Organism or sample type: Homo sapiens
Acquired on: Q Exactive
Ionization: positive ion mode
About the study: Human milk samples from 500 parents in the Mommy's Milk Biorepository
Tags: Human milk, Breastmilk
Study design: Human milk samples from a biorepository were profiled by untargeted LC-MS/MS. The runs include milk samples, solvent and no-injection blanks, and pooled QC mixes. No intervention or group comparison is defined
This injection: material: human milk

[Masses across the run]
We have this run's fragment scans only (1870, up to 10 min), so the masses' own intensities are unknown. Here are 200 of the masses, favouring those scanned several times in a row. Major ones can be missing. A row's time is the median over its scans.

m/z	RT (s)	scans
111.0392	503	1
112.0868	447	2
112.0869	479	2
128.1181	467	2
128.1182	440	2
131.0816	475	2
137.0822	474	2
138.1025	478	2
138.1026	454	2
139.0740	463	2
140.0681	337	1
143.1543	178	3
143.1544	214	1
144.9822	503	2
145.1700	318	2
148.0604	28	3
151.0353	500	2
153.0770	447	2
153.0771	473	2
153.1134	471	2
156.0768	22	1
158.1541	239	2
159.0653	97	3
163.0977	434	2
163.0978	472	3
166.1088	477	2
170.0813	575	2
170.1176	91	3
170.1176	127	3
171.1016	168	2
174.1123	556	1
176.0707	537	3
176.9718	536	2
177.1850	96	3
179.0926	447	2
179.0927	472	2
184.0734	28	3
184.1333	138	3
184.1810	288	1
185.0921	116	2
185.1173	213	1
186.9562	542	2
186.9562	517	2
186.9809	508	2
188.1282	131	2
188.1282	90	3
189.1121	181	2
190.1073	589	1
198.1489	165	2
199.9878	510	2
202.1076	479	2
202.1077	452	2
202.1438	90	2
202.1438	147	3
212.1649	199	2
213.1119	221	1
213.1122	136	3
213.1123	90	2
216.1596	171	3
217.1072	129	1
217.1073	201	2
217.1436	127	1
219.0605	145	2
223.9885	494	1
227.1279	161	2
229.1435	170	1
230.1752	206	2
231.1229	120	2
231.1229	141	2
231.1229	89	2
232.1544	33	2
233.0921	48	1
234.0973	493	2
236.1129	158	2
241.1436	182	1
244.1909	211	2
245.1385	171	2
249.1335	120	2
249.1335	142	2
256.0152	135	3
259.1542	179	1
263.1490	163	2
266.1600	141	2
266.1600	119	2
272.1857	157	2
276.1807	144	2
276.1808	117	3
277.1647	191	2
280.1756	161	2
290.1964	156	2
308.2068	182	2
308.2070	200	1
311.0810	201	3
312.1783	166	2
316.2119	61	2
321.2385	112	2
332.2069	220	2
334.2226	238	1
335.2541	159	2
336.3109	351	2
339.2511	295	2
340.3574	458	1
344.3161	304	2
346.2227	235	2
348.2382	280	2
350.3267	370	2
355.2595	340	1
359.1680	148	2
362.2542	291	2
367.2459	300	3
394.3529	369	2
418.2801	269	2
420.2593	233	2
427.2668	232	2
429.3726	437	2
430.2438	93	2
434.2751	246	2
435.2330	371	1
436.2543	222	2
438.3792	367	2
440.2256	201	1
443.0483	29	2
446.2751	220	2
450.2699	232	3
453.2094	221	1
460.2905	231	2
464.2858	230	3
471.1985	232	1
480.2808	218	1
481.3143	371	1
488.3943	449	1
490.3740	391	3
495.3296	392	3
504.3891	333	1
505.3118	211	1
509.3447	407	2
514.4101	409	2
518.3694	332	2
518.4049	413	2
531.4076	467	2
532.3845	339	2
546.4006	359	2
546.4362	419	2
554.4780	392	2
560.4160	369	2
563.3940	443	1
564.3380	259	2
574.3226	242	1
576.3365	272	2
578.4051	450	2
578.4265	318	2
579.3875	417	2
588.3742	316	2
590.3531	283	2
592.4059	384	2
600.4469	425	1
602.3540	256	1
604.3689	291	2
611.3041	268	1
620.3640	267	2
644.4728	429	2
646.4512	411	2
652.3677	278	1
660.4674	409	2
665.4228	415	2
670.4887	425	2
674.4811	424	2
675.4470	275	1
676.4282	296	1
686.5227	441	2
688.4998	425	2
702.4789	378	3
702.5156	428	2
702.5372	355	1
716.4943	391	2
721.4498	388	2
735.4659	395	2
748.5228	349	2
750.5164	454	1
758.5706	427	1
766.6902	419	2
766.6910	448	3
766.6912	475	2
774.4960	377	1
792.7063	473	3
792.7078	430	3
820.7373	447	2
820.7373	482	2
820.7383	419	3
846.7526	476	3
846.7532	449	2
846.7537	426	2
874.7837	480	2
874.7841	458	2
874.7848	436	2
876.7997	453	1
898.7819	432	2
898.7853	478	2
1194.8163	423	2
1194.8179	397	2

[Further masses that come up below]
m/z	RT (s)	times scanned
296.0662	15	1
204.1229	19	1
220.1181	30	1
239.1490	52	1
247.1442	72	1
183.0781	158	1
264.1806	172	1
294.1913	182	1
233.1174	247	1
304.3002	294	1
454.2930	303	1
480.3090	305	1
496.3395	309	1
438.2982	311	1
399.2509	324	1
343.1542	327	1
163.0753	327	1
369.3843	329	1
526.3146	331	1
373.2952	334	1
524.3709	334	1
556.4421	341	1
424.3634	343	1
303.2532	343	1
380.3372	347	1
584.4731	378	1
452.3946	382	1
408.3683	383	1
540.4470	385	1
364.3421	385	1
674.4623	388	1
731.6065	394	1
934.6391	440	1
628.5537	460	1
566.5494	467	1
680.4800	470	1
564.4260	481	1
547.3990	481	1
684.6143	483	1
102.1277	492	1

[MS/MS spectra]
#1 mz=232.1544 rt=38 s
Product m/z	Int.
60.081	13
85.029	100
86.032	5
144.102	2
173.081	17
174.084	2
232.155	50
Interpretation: Lipid CAR 4:0 (C11H21NO4, [M+H]+), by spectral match.
Fragment ions:
60.081 = C3H10N+
85.029 = C4H5O2+
144.102 = C7H14NO2+ (loss of C4H8O2)
173.081 = C8H13O4+ (loss of C3H9N)
232.155 = C11H22NO4+ precursor

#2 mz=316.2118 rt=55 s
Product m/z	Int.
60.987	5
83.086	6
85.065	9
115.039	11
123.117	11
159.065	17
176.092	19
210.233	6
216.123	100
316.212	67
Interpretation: Tentatively COC(=O)CCC(=O)OCCN1C(C)(C)CC(O)CC1(C)C (C16H29NO5, [M+H]+).
Possible structures for C16H29NO5 [M+H]+ (probability):
64% COC(=O)CCC(=O)OCCN1C(C)(C)CC(O)CC1(C)C
6% C=C(CC(=O)OC)OOCCN1C(C)(C)CC(O)CC1(C)C
3% COC(=O)CCC(=O)OCCN1C(C)(C)CCC(O)C1(C)C
27% something else
Fragment ions:
83.086 = C6H11+
85.065 = C5H9O+
115.039 = C5H7O3+
123.117 = C9H15+
159.065 = C7H11O4+
176.092 = C7H14NO4+
216.123 = C10H18NO4+
316.212 = C16H30NO5+ precursor

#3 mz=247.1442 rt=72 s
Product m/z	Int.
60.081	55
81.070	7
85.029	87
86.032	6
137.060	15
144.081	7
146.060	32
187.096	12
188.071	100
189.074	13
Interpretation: Tentative: Hypaphorine (C14H18N2O2, [M+H]+), C[N+](C)(C)C(Cc1c[nH]c2ccccc12)C(=O)[O-], or a close isomer. Compound class: Organic acids and derivatives / Carboxylic acids and derivatives.
Fragment ions:
60.081 = C3H10N+
144.081 = C10H10N+
146.060 = C9H8NO+
188.071 = C11H10NO2+ (loss of C3H9N)

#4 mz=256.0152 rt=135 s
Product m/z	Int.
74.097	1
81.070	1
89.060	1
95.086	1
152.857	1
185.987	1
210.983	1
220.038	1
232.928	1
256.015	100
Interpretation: Best structure, with high confidence: lamotrigine, Nc1nnc(-c2cccc(Cl)c2Cl)c(N)n1 (C9H7Cl2N5, [M+H]+).

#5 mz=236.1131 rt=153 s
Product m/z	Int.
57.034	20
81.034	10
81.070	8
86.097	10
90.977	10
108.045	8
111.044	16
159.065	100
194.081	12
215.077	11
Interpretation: Likely triacetin, CC(=O)OCC(COC(C)=O)OC(C)=O (C9H14O6, [M+NH4]+).
Possible structures for C9H14O6 [M+NH4]+ (probability):
82% triacetin, CC(=O)OCC(COC(C)=O)OC(C)=O
18% something else
Fragment ions:
57.034 = C3H5O+
81.034 = C5H5O+
81.070 = C6H9+
111.044 = C6H7O2+
159.065 = C7H11O4+ (loss of C2H7NO2)

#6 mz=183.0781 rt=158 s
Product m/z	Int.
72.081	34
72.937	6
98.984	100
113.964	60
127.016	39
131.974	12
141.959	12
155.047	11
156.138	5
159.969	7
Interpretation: Likely Triethyl phosphate, CCOP(=O)(OCC)OCC (C6H15O4P, [M+H]+).
Possible structures for C6H15O4P [M+H]+ (probability):
77% Triethyl phosphate, CCOP(=O)(OCC)OCC
23% something else
Fragment ions:
98.984 = H4O4P+ (loss of C6H12)
127.016 = C2H8O4P+ (loss of C4H8)
155.047 = C4H12O4P+ (loss of C2H4)

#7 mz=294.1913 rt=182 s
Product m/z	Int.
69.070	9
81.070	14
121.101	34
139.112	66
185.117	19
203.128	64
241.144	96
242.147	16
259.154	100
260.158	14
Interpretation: Probably MG 10:1;O2, C13H24O6, as [M+NH4]+.
Fragment ions:
69.070 = C5H9+
81.070 = C6H9+
121.101 = C9H13+
139.112 = C9H15O+
185.117 = C10H17O3+
203.128 = C10H19O4+ (loss of C3H9NO2)
241.144 = C13H21O4+ (loss of 2 H2O + NH3)
259.154 = C13H23O5+ (loss of H2O + NH3)

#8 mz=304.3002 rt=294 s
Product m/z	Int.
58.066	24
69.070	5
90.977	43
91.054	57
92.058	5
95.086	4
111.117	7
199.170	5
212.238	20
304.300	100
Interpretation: [M]+ of C21H38N; probably Benzododecinium, CCCCCCCCCCCC[N+](C)(C)Cc1ccccc1 or a near isomer. Likely class: Benzene and substituted derivatives.
Fragment ions:
58.066 = C3H8N+
69.070 = C5H9+
91.054 = C7H7+
95.086 = C7H11+
111.117 = C8H15+
212.238 = C14H30N+ (loss of C7H8)
304.300 = C21H38N+ precursor

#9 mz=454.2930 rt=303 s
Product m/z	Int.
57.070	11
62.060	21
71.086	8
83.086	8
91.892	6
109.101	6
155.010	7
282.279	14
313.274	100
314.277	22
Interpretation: LPE 16:0, C21H44NO7P, [M+H]+; lysophosphatidylethanolamine by its class-specific fragments.
Fragment ions:
57.070 = C4H9+
62.060 = C2H8NO+
71.086 = C5H11+
83.086 = C6H11+
109.101 = C8H13+
155.010 = C3H8O5P+
282.279 = C18H36NO+
313.274 = C19H37O3+

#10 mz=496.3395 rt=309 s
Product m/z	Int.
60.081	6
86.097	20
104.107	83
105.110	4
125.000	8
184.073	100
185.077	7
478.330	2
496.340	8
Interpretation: Lipid: LPC 16:0 (C24H50NO7P, [M+H]+).
Fragment ions:
60.081 = C3H10N+
86.097 = C5H12N+
104.107 = C5H14NO+
125.000 = C2H6O4P+
184.073 = C5H15NO4P+
496.340 = C24H51NO7P+ precursor

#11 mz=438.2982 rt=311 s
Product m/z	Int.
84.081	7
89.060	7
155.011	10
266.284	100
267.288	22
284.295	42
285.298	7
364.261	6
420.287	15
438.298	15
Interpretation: Level 3: C21H44NO6P | [M+H]+ | LPE O-16:1 or isomer. (ether lysophosphatidylethanolamine).
Fragment ions:
84.081 = C5H10N+
155.011 = C3H8O5P+
266.284 = C18H36N+
284.295 = C18H38NO+
364.261 = C18H39NO4P+ (loss of C3H6O2)
420.287 = C21H43NO5P+ (loss of H2O)
438.298 = C21H45NO6P+ precursor

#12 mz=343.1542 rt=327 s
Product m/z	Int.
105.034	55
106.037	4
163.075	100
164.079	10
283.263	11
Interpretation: Tentatively Di(propylene glycol) dibenzoate, CC(COCC(C)OC(=O)c1ccccc1)OC(=O)c1ccccc1 (C20H22O5, [M+H]+). Likely class: Benzene and substituted derivatives.
Possible structures for C20H22O5 [M+H]+ (probability):
61% Di(propylene glycol) dibenzoate, CC(COCC(C)OC(=O)c1ccccc1)OC(=O)c1ccccc1
11% 2-(2-benzoyloxypropoxy)propyl benzoate, CC(COC(=O)c1ccccc1)OCC(C)OC(=O)c1ccccc1
10% 3-(3-benzoyloxypropoxy)propyl benzoate, O=C(OCCCOCCCOC(=O)c1ccccc1)c1ccccc1
9% 2-(1-benzoyloxypropan-2-yloxy)propyl benzoate, CC(COC(=O)c1ccccc1)OC(C)COC(=O)c1ccccc1
9% something else
Fragment ions:
105.034 = C7H5O+
163.075 = C10H11O2+

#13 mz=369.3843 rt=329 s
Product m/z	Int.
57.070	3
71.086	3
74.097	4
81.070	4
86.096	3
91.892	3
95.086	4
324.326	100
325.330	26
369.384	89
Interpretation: [M+H]+ of C23H48N2O; probably Stearamidopropyl dimethylamine, CCCCCCCCCCCCCCCCCC(=O)NCCCN(C)C or a near isomer. Likely class: Fatty Acyls.
Fragment ions:
324.326 = C21H42NO+ (loss of C2H7N)
369.384 = C23H49N2O+ precursor

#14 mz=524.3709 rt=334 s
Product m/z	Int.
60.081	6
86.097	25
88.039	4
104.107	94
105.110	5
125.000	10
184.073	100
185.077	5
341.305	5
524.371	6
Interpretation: lysophosphatidylcholine; LPC 18:0; C26H54NO7P; [M+H]+.
Fragment ions:
60.081 = C3H10N+
86.097 = C5H12N+
104.107 = C5H14NO+
125.000 = C2H6O4P+
184.073 = C5H15NO4P+
341.305 = C21H41O3+
524.371 = C26H55NO7P+ precursor

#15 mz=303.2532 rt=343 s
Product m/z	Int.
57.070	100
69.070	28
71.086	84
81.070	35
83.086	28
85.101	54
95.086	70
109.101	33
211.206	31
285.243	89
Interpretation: [M+H]+ of MG 14:0, C17H34O4; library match, given at the level the spectrum supports. Class: monoacylglycerol.
Fragment ions:
57.070 = C4H9+
69.070 = C5H9+
71.086 = C5H11+
81.070 = C6H9+
83.086 = C6H11+
85.101 = C6H13+
95.086 = C7H11+
109.101 = C8H13+
211.206 = C14H27O+ (loss of C3H8O3)
285.243 = C17H33O3+ (loss of H2O)

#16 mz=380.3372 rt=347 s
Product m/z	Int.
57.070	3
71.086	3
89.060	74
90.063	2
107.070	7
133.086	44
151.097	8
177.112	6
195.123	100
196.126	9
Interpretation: Tentatively 3,6,9,12-Tetraoxatetracosan-1-ol, CCCCCCCCCCCCOCCOCCOCCOCCO or a related isomer (C20H42O5, [M+NH4]+). Likely class: Organooxygen compounds.
Fragment ions:
107.070 = C4H11O3+
151.097 = C6H15O4+
195.123 = C8H19O5+

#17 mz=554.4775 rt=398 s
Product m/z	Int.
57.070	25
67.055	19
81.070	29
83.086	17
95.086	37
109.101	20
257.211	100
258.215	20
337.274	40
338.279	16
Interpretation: [M+NH4]+ of DG 12:0_18:2, C33H60O5 (rule-based lipid annotation).
Fragment ions:
57.070 = C4H9+
67.055 = C5H7+
81.070 = C6H9+
83.086 = C6H11+
95.086 = C7H11+
109.101 = C8H13+
257.211 = C15H29O3+
337.274 = C21H37O3+

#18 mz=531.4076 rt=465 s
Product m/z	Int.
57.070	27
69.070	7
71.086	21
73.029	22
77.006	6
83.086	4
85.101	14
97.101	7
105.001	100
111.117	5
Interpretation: [M+H]+ of C30H58O5S; probably CCCCCCCCCCCCOC(=O)CCSCCC(=O)OCCCCCCC(O)CCCCC or a near isomer. Likely class: Carboxylic acids and derivatives.
Fragment ions:
57.070 = C4H9+
69.070 = C5H9+
71.086 = C5H11+
73.029 = C3H5O2+
77.006 = C2H5OS+
85.101 = C6H13+
97.101 = C7H13+
105.001 = C3H5O2S+
111.117 = C8H15+

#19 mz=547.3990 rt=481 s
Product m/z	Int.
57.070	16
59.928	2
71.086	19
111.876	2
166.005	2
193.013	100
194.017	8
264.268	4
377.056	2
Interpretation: Tentatively Tris(2-ethylhexyl)trimellitate, CCCCC(CC)COC(=O)c1ccc(C(=O)OCC(CC)CCCC)c(C(=O)OCC(CC)CCCC)c1 or a related isomer (C33H54O6, [M+H]+). Likely class: Benzene and substituted derivatives.
Fragment ions:
57.070 = C4H9+
71.086 = C5H11+
193.013 = C9H5O5+

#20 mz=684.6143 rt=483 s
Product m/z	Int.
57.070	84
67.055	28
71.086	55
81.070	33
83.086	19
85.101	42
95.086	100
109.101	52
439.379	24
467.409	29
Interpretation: Lipid: TG 38:0 (C41H78O6, [M+NH4]+).
Fragment ions:
57.070 = C4H9+
67.055 = C5H7+
71.086 = C5H11+
81.070 = C6H9+
83.086 = C6H11+
85.101 = C6H13+
95.086 = C7H11+
109.101 = C8H13+
439.379 = C27H51O4+
467.409 = C29H55O4+

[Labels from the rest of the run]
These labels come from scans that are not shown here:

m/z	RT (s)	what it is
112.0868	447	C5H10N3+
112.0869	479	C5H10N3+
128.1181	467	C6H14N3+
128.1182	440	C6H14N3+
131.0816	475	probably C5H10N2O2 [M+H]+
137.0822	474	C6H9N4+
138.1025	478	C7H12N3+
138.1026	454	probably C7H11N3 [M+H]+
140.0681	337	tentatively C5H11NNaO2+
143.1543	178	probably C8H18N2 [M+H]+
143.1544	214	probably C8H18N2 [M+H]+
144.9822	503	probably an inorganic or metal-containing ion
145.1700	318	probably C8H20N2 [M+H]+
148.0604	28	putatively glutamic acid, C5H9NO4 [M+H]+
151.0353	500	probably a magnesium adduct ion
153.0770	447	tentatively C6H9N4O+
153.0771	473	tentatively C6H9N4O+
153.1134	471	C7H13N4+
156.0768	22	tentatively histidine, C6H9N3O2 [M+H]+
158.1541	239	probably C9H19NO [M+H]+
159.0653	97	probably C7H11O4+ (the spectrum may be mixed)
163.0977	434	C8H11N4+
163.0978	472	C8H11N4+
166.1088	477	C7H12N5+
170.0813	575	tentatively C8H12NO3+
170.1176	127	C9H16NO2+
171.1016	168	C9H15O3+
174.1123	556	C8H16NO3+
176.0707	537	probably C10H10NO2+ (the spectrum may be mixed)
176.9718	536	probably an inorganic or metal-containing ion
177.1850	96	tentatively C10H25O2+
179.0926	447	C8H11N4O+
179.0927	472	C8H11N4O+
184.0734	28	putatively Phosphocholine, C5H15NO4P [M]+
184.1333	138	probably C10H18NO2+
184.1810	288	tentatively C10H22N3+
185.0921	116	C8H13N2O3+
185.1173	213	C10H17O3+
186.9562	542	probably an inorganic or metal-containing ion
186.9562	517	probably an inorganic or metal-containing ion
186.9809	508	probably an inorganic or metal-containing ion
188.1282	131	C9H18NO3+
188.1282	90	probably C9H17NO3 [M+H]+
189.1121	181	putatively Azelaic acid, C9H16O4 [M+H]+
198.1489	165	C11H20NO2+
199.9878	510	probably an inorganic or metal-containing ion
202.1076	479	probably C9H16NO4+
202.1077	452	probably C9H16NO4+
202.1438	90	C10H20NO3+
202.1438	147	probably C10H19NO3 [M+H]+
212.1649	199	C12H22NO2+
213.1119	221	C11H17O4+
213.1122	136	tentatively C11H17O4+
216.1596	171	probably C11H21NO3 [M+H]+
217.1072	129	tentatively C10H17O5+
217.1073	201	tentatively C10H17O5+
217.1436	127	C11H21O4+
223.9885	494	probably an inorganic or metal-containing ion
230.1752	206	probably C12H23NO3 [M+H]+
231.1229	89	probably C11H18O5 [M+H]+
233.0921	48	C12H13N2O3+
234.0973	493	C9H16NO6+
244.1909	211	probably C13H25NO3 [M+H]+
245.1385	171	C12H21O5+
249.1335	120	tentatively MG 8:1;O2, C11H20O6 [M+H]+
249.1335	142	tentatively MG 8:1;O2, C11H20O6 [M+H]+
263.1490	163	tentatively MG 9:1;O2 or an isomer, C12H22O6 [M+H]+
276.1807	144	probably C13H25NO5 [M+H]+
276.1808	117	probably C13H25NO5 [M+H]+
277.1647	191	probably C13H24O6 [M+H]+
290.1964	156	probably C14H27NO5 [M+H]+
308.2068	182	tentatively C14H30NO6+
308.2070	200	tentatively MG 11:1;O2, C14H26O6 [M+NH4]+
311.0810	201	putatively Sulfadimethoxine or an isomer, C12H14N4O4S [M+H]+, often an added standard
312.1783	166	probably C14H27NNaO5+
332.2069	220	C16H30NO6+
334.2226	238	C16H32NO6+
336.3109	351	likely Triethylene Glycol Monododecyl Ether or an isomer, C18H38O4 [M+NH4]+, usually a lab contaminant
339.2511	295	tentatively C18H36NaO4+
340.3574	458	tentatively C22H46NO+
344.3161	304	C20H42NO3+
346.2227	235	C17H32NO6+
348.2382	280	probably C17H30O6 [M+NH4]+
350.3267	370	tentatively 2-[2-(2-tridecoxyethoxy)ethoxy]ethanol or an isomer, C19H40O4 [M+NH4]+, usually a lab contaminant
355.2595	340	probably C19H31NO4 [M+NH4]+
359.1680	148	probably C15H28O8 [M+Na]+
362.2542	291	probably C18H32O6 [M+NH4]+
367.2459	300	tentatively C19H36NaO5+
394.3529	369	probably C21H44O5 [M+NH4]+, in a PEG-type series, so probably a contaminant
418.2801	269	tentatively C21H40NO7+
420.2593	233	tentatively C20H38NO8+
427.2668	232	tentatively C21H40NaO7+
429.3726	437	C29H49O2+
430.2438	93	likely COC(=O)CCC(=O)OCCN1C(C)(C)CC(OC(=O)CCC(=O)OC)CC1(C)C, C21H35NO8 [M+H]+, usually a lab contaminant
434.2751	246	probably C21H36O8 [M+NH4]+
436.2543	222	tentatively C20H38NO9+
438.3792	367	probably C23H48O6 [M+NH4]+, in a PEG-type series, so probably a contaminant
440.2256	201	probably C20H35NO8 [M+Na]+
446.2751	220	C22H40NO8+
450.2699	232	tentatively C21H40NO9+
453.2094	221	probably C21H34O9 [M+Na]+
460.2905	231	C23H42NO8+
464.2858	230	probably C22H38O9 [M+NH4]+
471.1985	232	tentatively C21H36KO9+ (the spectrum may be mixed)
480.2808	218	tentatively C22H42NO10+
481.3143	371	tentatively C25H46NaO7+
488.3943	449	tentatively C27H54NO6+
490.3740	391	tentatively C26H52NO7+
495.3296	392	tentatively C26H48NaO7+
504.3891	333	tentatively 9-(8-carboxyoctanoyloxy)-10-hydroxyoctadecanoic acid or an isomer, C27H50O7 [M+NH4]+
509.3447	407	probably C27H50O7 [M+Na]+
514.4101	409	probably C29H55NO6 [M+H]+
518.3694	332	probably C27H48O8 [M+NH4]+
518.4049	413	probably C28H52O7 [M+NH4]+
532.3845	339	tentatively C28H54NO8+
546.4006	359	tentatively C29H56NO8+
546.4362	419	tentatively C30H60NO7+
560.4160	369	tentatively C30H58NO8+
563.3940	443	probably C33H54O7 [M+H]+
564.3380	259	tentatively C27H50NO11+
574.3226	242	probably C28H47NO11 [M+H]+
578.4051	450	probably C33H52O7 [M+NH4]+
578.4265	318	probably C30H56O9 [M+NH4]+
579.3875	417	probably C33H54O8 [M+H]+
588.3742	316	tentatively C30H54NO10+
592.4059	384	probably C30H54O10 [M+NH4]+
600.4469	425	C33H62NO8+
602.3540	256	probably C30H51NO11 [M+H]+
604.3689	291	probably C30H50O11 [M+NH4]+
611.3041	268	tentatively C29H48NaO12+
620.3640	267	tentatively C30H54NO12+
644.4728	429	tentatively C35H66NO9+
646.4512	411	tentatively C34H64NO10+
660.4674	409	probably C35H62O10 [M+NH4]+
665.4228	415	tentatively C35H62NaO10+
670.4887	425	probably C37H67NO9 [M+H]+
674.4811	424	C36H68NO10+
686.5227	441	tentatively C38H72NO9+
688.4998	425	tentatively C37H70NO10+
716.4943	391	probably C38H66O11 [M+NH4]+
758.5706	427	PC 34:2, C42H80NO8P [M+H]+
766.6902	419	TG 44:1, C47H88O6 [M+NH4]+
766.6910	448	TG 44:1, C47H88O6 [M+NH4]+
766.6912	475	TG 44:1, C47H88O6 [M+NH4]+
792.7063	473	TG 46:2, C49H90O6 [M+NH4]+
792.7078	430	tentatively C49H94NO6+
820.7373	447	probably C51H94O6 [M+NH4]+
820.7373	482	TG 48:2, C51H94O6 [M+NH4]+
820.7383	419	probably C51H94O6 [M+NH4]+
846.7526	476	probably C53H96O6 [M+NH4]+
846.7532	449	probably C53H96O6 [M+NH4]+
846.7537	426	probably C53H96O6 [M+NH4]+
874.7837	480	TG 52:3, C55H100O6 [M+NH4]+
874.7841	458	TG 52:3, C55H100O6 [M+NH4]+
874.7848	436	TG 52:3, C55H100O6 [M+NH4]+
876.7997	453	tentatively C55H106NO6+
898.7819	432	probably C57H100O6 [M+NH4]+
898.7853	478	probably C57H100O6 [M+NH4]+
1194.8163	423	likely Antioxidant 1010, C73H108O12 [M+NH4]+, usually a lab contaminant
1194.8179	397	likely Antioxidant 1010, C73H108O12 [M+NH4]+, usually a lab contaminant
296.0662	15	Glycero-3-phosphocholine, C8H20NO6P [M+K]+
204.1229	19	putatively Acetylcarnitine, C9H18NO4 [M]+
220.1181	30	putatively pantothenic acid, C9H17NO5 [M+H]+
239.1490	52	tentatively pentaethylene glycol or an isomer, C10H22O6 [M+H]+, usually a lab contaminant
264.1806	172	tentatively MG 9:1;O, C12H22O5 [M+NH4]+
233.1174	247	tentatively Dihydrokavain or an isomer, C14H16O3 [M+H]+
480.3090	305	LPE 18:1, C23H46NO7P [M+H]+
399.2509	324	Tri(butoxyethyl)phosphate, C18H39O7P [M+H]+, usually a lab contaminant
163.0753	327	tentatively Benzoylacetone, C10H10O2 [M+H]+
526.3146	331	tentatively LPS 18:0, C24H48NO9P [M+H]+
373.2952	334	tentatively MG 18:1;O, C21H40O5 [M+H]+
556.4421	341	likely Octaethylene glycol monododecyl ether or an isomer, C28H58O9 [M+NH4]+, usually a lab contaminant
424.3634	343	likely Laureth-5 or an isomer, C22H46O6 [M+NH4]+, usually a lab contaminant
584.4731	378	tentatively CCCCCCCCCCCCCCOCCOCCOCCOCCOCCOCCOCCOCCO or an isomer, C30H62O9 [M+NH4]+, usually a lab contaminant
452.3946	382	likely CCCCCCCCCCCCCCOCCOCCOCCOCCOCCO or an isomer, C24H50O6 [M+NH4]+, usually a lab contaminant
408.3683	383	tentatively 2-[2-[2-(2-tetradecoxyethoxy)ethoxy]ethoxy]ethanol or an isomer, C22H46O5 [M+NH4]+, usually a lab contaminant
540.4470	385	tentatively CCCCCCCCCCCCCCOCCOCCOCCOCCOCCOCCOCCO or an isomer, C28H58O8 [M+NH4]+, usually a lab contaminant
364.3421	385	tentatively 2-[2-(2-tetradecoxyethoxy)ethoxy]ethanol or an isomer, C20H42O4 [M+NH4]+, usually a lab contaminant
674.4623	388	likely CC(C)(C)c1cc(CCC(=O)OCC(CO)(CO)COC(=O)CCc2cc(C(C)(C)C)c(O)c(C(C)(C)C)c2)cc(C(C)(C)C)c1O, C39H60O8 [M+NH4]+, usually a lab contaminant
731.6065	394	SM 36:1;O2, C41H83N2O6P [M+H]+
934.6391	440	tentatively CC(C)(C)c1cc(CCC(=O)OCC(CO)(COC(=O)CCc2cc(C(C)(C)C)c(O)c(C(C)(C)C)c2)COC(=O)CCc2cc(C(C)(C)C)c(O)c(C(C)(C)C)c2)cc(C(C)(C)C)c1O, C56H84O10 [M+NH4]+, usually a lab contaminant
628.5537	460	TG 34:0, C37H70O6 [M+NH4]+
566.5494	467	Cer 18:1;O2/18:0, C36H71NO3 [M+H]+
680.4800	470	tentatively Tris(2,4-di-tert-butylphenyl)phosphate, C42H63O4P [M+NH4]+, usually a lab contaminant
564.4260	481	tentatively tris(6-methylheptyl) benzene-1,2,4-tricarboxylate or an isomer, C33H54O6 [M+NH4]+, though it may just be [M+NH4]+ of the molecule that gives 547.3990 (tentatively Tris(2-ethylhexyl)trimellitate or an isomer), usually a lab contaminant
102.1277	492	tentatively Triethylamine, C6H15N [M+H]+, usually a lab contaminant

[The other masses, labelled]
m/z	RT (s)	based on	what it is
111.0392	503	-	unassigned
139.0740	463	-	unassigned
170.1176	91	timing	probably [M+H-H2O]+ of the molecule that gives 188.1282 (C9H17NO3)
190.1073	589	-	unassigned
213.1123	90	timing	probably [M+H-H2O]+ of the molecule that gives 231.1229 (C11H18O5)
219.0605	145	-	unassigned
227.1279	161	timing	probably [M+H-2H2O]+ of the molecule that gives 263.1490 (tentatively MG 9:1;O2 or an isomer)
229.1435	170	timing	probably [M+H-H2O]+ of the molecule that gives 264.1806 (tentatively MG 9:1;O)
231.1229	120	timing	probably [M+H-H2O]+ of the molecule that gives 249.1335 (tentatively MG 8:1;O2)
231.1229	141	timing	probably [M+H-H2O]+ of the molecule that gives 249.1335 (tentatively MG 8:1;O2)
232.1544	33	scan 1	putatively CAR 4:0, C11H21NO4 [M+H]+
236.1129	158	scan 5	likely triacetin, C9H14O6 [M+NH4]+
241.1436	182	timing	probably [M+H-2H2O]+ of the molecule that gives 294.1913 (likely MG 10:1;O2)
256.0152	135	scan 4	likely lamotrigine, C9H7Cl2N5 [M+H]+
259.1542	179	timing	probably [M+H-H2O]+ of the molecule that gives 294.1913 (likely MG 10:1;O2)
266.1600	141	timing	probably [M+NH4]+ of the molecule that gives 249.1335 (tentatively MG 8:1;O2)
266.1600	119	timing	probably [M+NH4]+ of the molecule that gives 249.1335 (tentatively MG 8:1;O2)
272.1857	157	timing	probably [M+H-H2O]+ of the molecule that gives 290.1964 (C14H27NO5)
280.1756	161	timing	probably [M+NH4]+ of the molecule that gives 263.1490 (tentatively MG 9:1;O2 or an isomer)
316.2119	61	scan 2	tentatively COC(=O)CCC(=O)OCCN1C(C)(C)CC(O)CC1(C)C, C16H29NO5 [M+H]+, usually a lab contaminant
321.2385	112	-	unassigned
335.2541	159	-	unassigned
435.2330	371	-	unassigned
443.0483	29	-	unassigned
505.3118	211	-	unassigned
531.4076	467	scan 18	likely CCCCCCCCCCCCOC(=O)CCSCCC(=O)OCCCCCCC(O)CCCCC or an isomer, C30H58O5S [M+H]+, usually a lab contaminant
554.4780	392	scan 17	DG 12:0_18:2, C33H60O5 [M+NH4]+
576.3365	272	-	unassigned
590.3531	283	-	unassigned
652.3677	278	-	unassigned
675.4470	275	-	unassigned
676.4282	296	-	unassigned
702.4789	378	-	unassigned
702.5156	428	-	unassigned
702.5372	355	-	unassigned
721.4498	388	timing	probably [M+Na]+ of the molecule that gives 716.4943 (C38H66O11)
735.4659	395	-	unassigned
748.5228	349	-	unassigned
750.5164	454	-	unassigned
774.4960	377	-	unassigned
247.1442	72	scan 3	tentatively Hypaphorine or an isomer, C14H18N2O2 [M+H]+
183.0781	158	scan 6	likely Triethyl phosphate, C6H15O4P [M+H]+, usually a lab contaminant
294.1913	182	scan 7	likely MG 10:1;O2, C13H24O6 [M+NH4]+
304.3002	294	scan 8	likely Benzododecinium or an isomer, C21H38N [M]+, usually a lab contaminant
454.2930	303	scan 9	LPE 16:0, C21H44NO7P [M+H]+
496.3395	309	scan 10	LPC 16:0, C24H50NO7P [M+H]+
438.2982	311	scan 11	tentatively LPE O-16:1 or an isomer, C21H44NO6P [M+H]+
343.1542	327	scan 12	tentatively Di(propylene glycol) dibenzoate, C20H22O5 [M+H]+, usually a lab contaminant
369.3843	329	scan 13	likely Stearamidopropyl dimethylamine or an isomer, C23H48N2O [M+H]+, usually a lab contaminant
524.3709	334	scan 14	LPC 18:0, C26H54NO7P [M+H]+
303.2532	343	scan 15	putatively MG 14:0, C17H34O4 [M+H]+
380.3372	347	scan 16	tentatively 3,6,9,12-Tetraoxatetracosan-1-ol or an isomer, C20H42O5 [M+NH4]+, usually a lab contaminant
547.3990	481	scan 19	tentatively Tris(2-ethylhexyl)trimellitate or an isomer, C33H54O6 [M+H]+, usually a lab contaminant
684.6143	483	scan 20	TG 38:0, C41H78O6 [M+NH4]+

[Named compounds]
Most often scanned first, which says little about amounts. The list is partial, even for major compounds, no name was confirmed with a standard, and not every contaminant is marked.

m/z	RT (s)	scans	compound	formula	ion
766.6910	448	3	TG 44:1	C47H88O6	[M+NH4]+
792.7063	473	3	TG 46:2	C49H90O6	[M+NH4]+
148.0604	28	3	putatively glutamic acid	C5H9NO4	[M+H]+
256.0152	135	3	likely lamotrigine	C9H7Cl2N5	[M+H]+
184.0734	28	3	putatively Phosphocholine	C5H15NO4P	[M]+
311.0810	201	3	putatively Sulfadimethoxine or an isomer, often an added standard	C12H14N4O4S	[M+H]+
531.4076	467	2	likely CCCCCCCCCCCCOC(=O)CCSCCC(=O)OCCCCCCC(O)CCCCC or an isomer, usually a lab contaminant	C30H58O5S	[M+H]+
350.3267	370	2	tentatively 2-[2-(2-tridecoxyethoxy)ethoxy]ethanol or an isomer, usually a lab contaminant	C19H40O4	[M+NH4]+
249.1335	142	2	tentatively MG 8:1;O2	C11H20O6	[M+H]+
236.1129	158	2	likely triacetin	C9H14O6	[M+NH4]+
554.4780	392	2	DG 12:0_18:2	C33H60O5	[M+NH4]+
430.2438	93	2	likely COC(=O)CCC(=O)OCCN1C(C)(C)CC(OC(=O)CCC(=O)OC)CC1(C)C, usually a lab contaminant	C21H35NO8	[M+H]+
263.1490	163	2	tentatively MG 9:1;O2 or an isomer	C12H22O6	[M+H]+
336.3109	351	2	likely Triethylene Glycol Monododecyl Ether or an isomer, usually a lab contaminant	C18H38O4	[M+NH4]+
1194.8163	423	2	likely Antioxidant 1010, usually a lab contaminant	C73H108O12	[M+NH4]+
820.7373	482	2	TG 48:2	C51H94O6	[M+NH4]+
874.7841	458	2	TG 52:3	C55H100O6	[M+NH4]+
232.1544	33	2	putatively CAR 4:0	C11H21NO4	[M+H]+
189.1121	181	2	putatively Azelaic acid	C9H16O4	[M+H]+
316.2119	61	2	tentatively COC(=O)CCC(=O)OCCN1C(C)(C)CC(O)CC1(C)C, usually a lab contaminant	C16H29NO5	[M+H]+
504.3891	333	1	tentatively 9-(8-carboxyoctanoyloxy)-10-hydroxyoctadecanoic acid or an isomer	C27H50O7	[M+NH4]+
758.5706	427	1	PC 34:2	C42H80NO8P	[M+H]+
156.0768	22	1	tentatively histidine	C6H9N3O2	[M+H]+
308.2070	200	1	tentatively MG 11:1;O2	C14H26O6	[M+NH4]+
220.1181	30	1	putatively pantothenic acid	C9H17NO5	[M+H]+
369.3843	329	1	likely Stearamidopropyl dimethylamine or an isomer, usually a lab contaminant	C23H48N2O	[M+H]+
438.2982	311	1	tentatively LPE O-16:1 or an isomer	C21H44NO6P	[M+H]+
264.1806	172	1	tentatively MG 9:1;O	C12H22O5	[M+NH4]+
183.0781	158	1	likely Triethyl phosphate, usually a lab contaminant	C6H15O4P	[M+H]+
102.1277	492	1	tentatively Triethylamine, usually a lab contaminant	C6H15N	[M+H]+
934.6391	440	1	tentatively CC(C)(C)c1cc(CCC(=O)OCC(CO)(COC(=O)CCc2cc(C(C)(C)C)c(O)c(C(C)(C)C)c2)COC(=O)CCc2cc(C(C)(C)C)c(O)c(C(C)(C)C)c2)cc(C(C)(C)C)c1O, usually a lab contaminant	C56H84O10	[M+NH4]+
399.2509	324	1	Tri(butoxyethyl)phosphate, usually a lab contaminant	C18H39O7P	[M+H]+
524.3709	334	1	LPC 18:0	C26H54NO7P	[M+H]+
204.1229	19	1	putatively Acetylcarnitine	C9H18NO4	[M]+
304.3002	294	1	likely Benzododecinium or an isomer, usually a lab contaminant	C21H38N	[M]+
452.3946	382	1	likely CCCCCCCCCCCCCCOCCOCCOCCOCCOCCO or an isomer, usually a lab contaminant	C24H50O6	[M+NH4]+
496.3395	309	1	LPC 16:0	C24H50NO7P	[M+H]+
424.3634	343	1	likely Laureth-5 or an isomer, usually a lab contaminant	C22H46O6	[M+NH4]+
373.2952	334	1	tentatively MG 18:1;O	C21H40O5	[M+H]+
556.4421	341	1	likely Octaethylene glycol monododecyl ether or an isomer, usually a lab contaminant	C28H58O9	[M+NH4]+
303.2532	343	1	putatively MG 14:0	C17H34O4	[M+H]+
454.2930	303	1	LPE 16:0	C21H44NO7P	[M+H]+
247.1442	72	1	tentatively Hypaphorine or an isomer	C14H18N2O2	[M+H]+
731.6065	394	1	SM 36:1;O2	C41H83N2O6P	[M+H]+
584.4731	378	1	tentatively CCCCCCCCCCCCCCOCCOCCOCCOCCOCCOCCOCCOCCO or an isomer, usually a lab contaminant	C30H62O9	[M+NH4]+
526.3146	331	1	tentatively LPS 18:0	C24H48NO9P	[M+H]+
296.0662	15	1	Glycero-3-phosphocholine	C8H20NO6P	[M+K]+
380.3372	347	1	tentatively 3,6,9,12-Tetraoxatetracosan-1-ol or an isomer, usually a lab contaminant	C20H42O5	[M+NH4]+
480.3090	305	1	LPE 18:1	C23H46NO7P	[M+H]+
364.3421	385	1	tentatively 2-[2-(2-tetradecoxyethoxy)ethoxy]ethanol or an isomer, usually a lab contaminant	C20H42O4	[M+NH4]+
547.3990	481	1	tentatively Tris(2-ethylhexyl)trimellitate or an isomer, usually a lab contaminant	C33H54O6	[M+H]+
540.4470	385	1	tentatively CCCCCCCCCCCCCCOCCOCCOCCOCCOCCOCCOCCO or an isomer, usually a lab contaminant	C28H58O8	[M+NH4]+
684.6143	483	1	TG 38:0	C41H78O6	[M+NH4]+
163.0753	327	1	tentatively Benzoylacetone	C10H10O2	[M+H]+
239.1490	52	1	tentatively pentaethylene glycol or an isomer, usually a lab contaminant	C10H22O6	[M+H]+
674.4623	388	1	likely CC(C)(C)c1cc(CCC(=O)OCC(CO)(CO)COC(=O)CCc2cc(C(C)(C)C)c(O)c(C(C)(C)C)c2)cc(C(C)(C)C)c1O, usually a lab contaminant	C39H60O8	[M+NH4]+
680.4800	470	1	tentatively Tris(2,4-di-tert-butylphenyl)phosphate, usually a lab contaminant	C42H63O4P	[M+NH4]+
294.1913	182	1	likely MG 10:1;O2	C13H24O6	[M+NH4]+
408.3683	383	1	tentatively 2-[2-[2-(2-tetradecoxyethoxy)ethoxy]ethoxy]ethanol or an isomer, usually a lab contaminant	C22H46O5	[M+NH4]+
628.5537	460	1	TG 34:0	C37H70O6	[M+NH4]+
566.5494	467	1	Cer 18:1;O2/18:0	C36H71NO3	[M+H]+
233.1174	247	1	tentatively Dihydrokavain or an isomer	C14H16O3	[M+H]+
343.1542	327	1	tentatively Di(propylene glycol) dibenzoate, usually a lab contaminant	C20H22O5	[M+H]+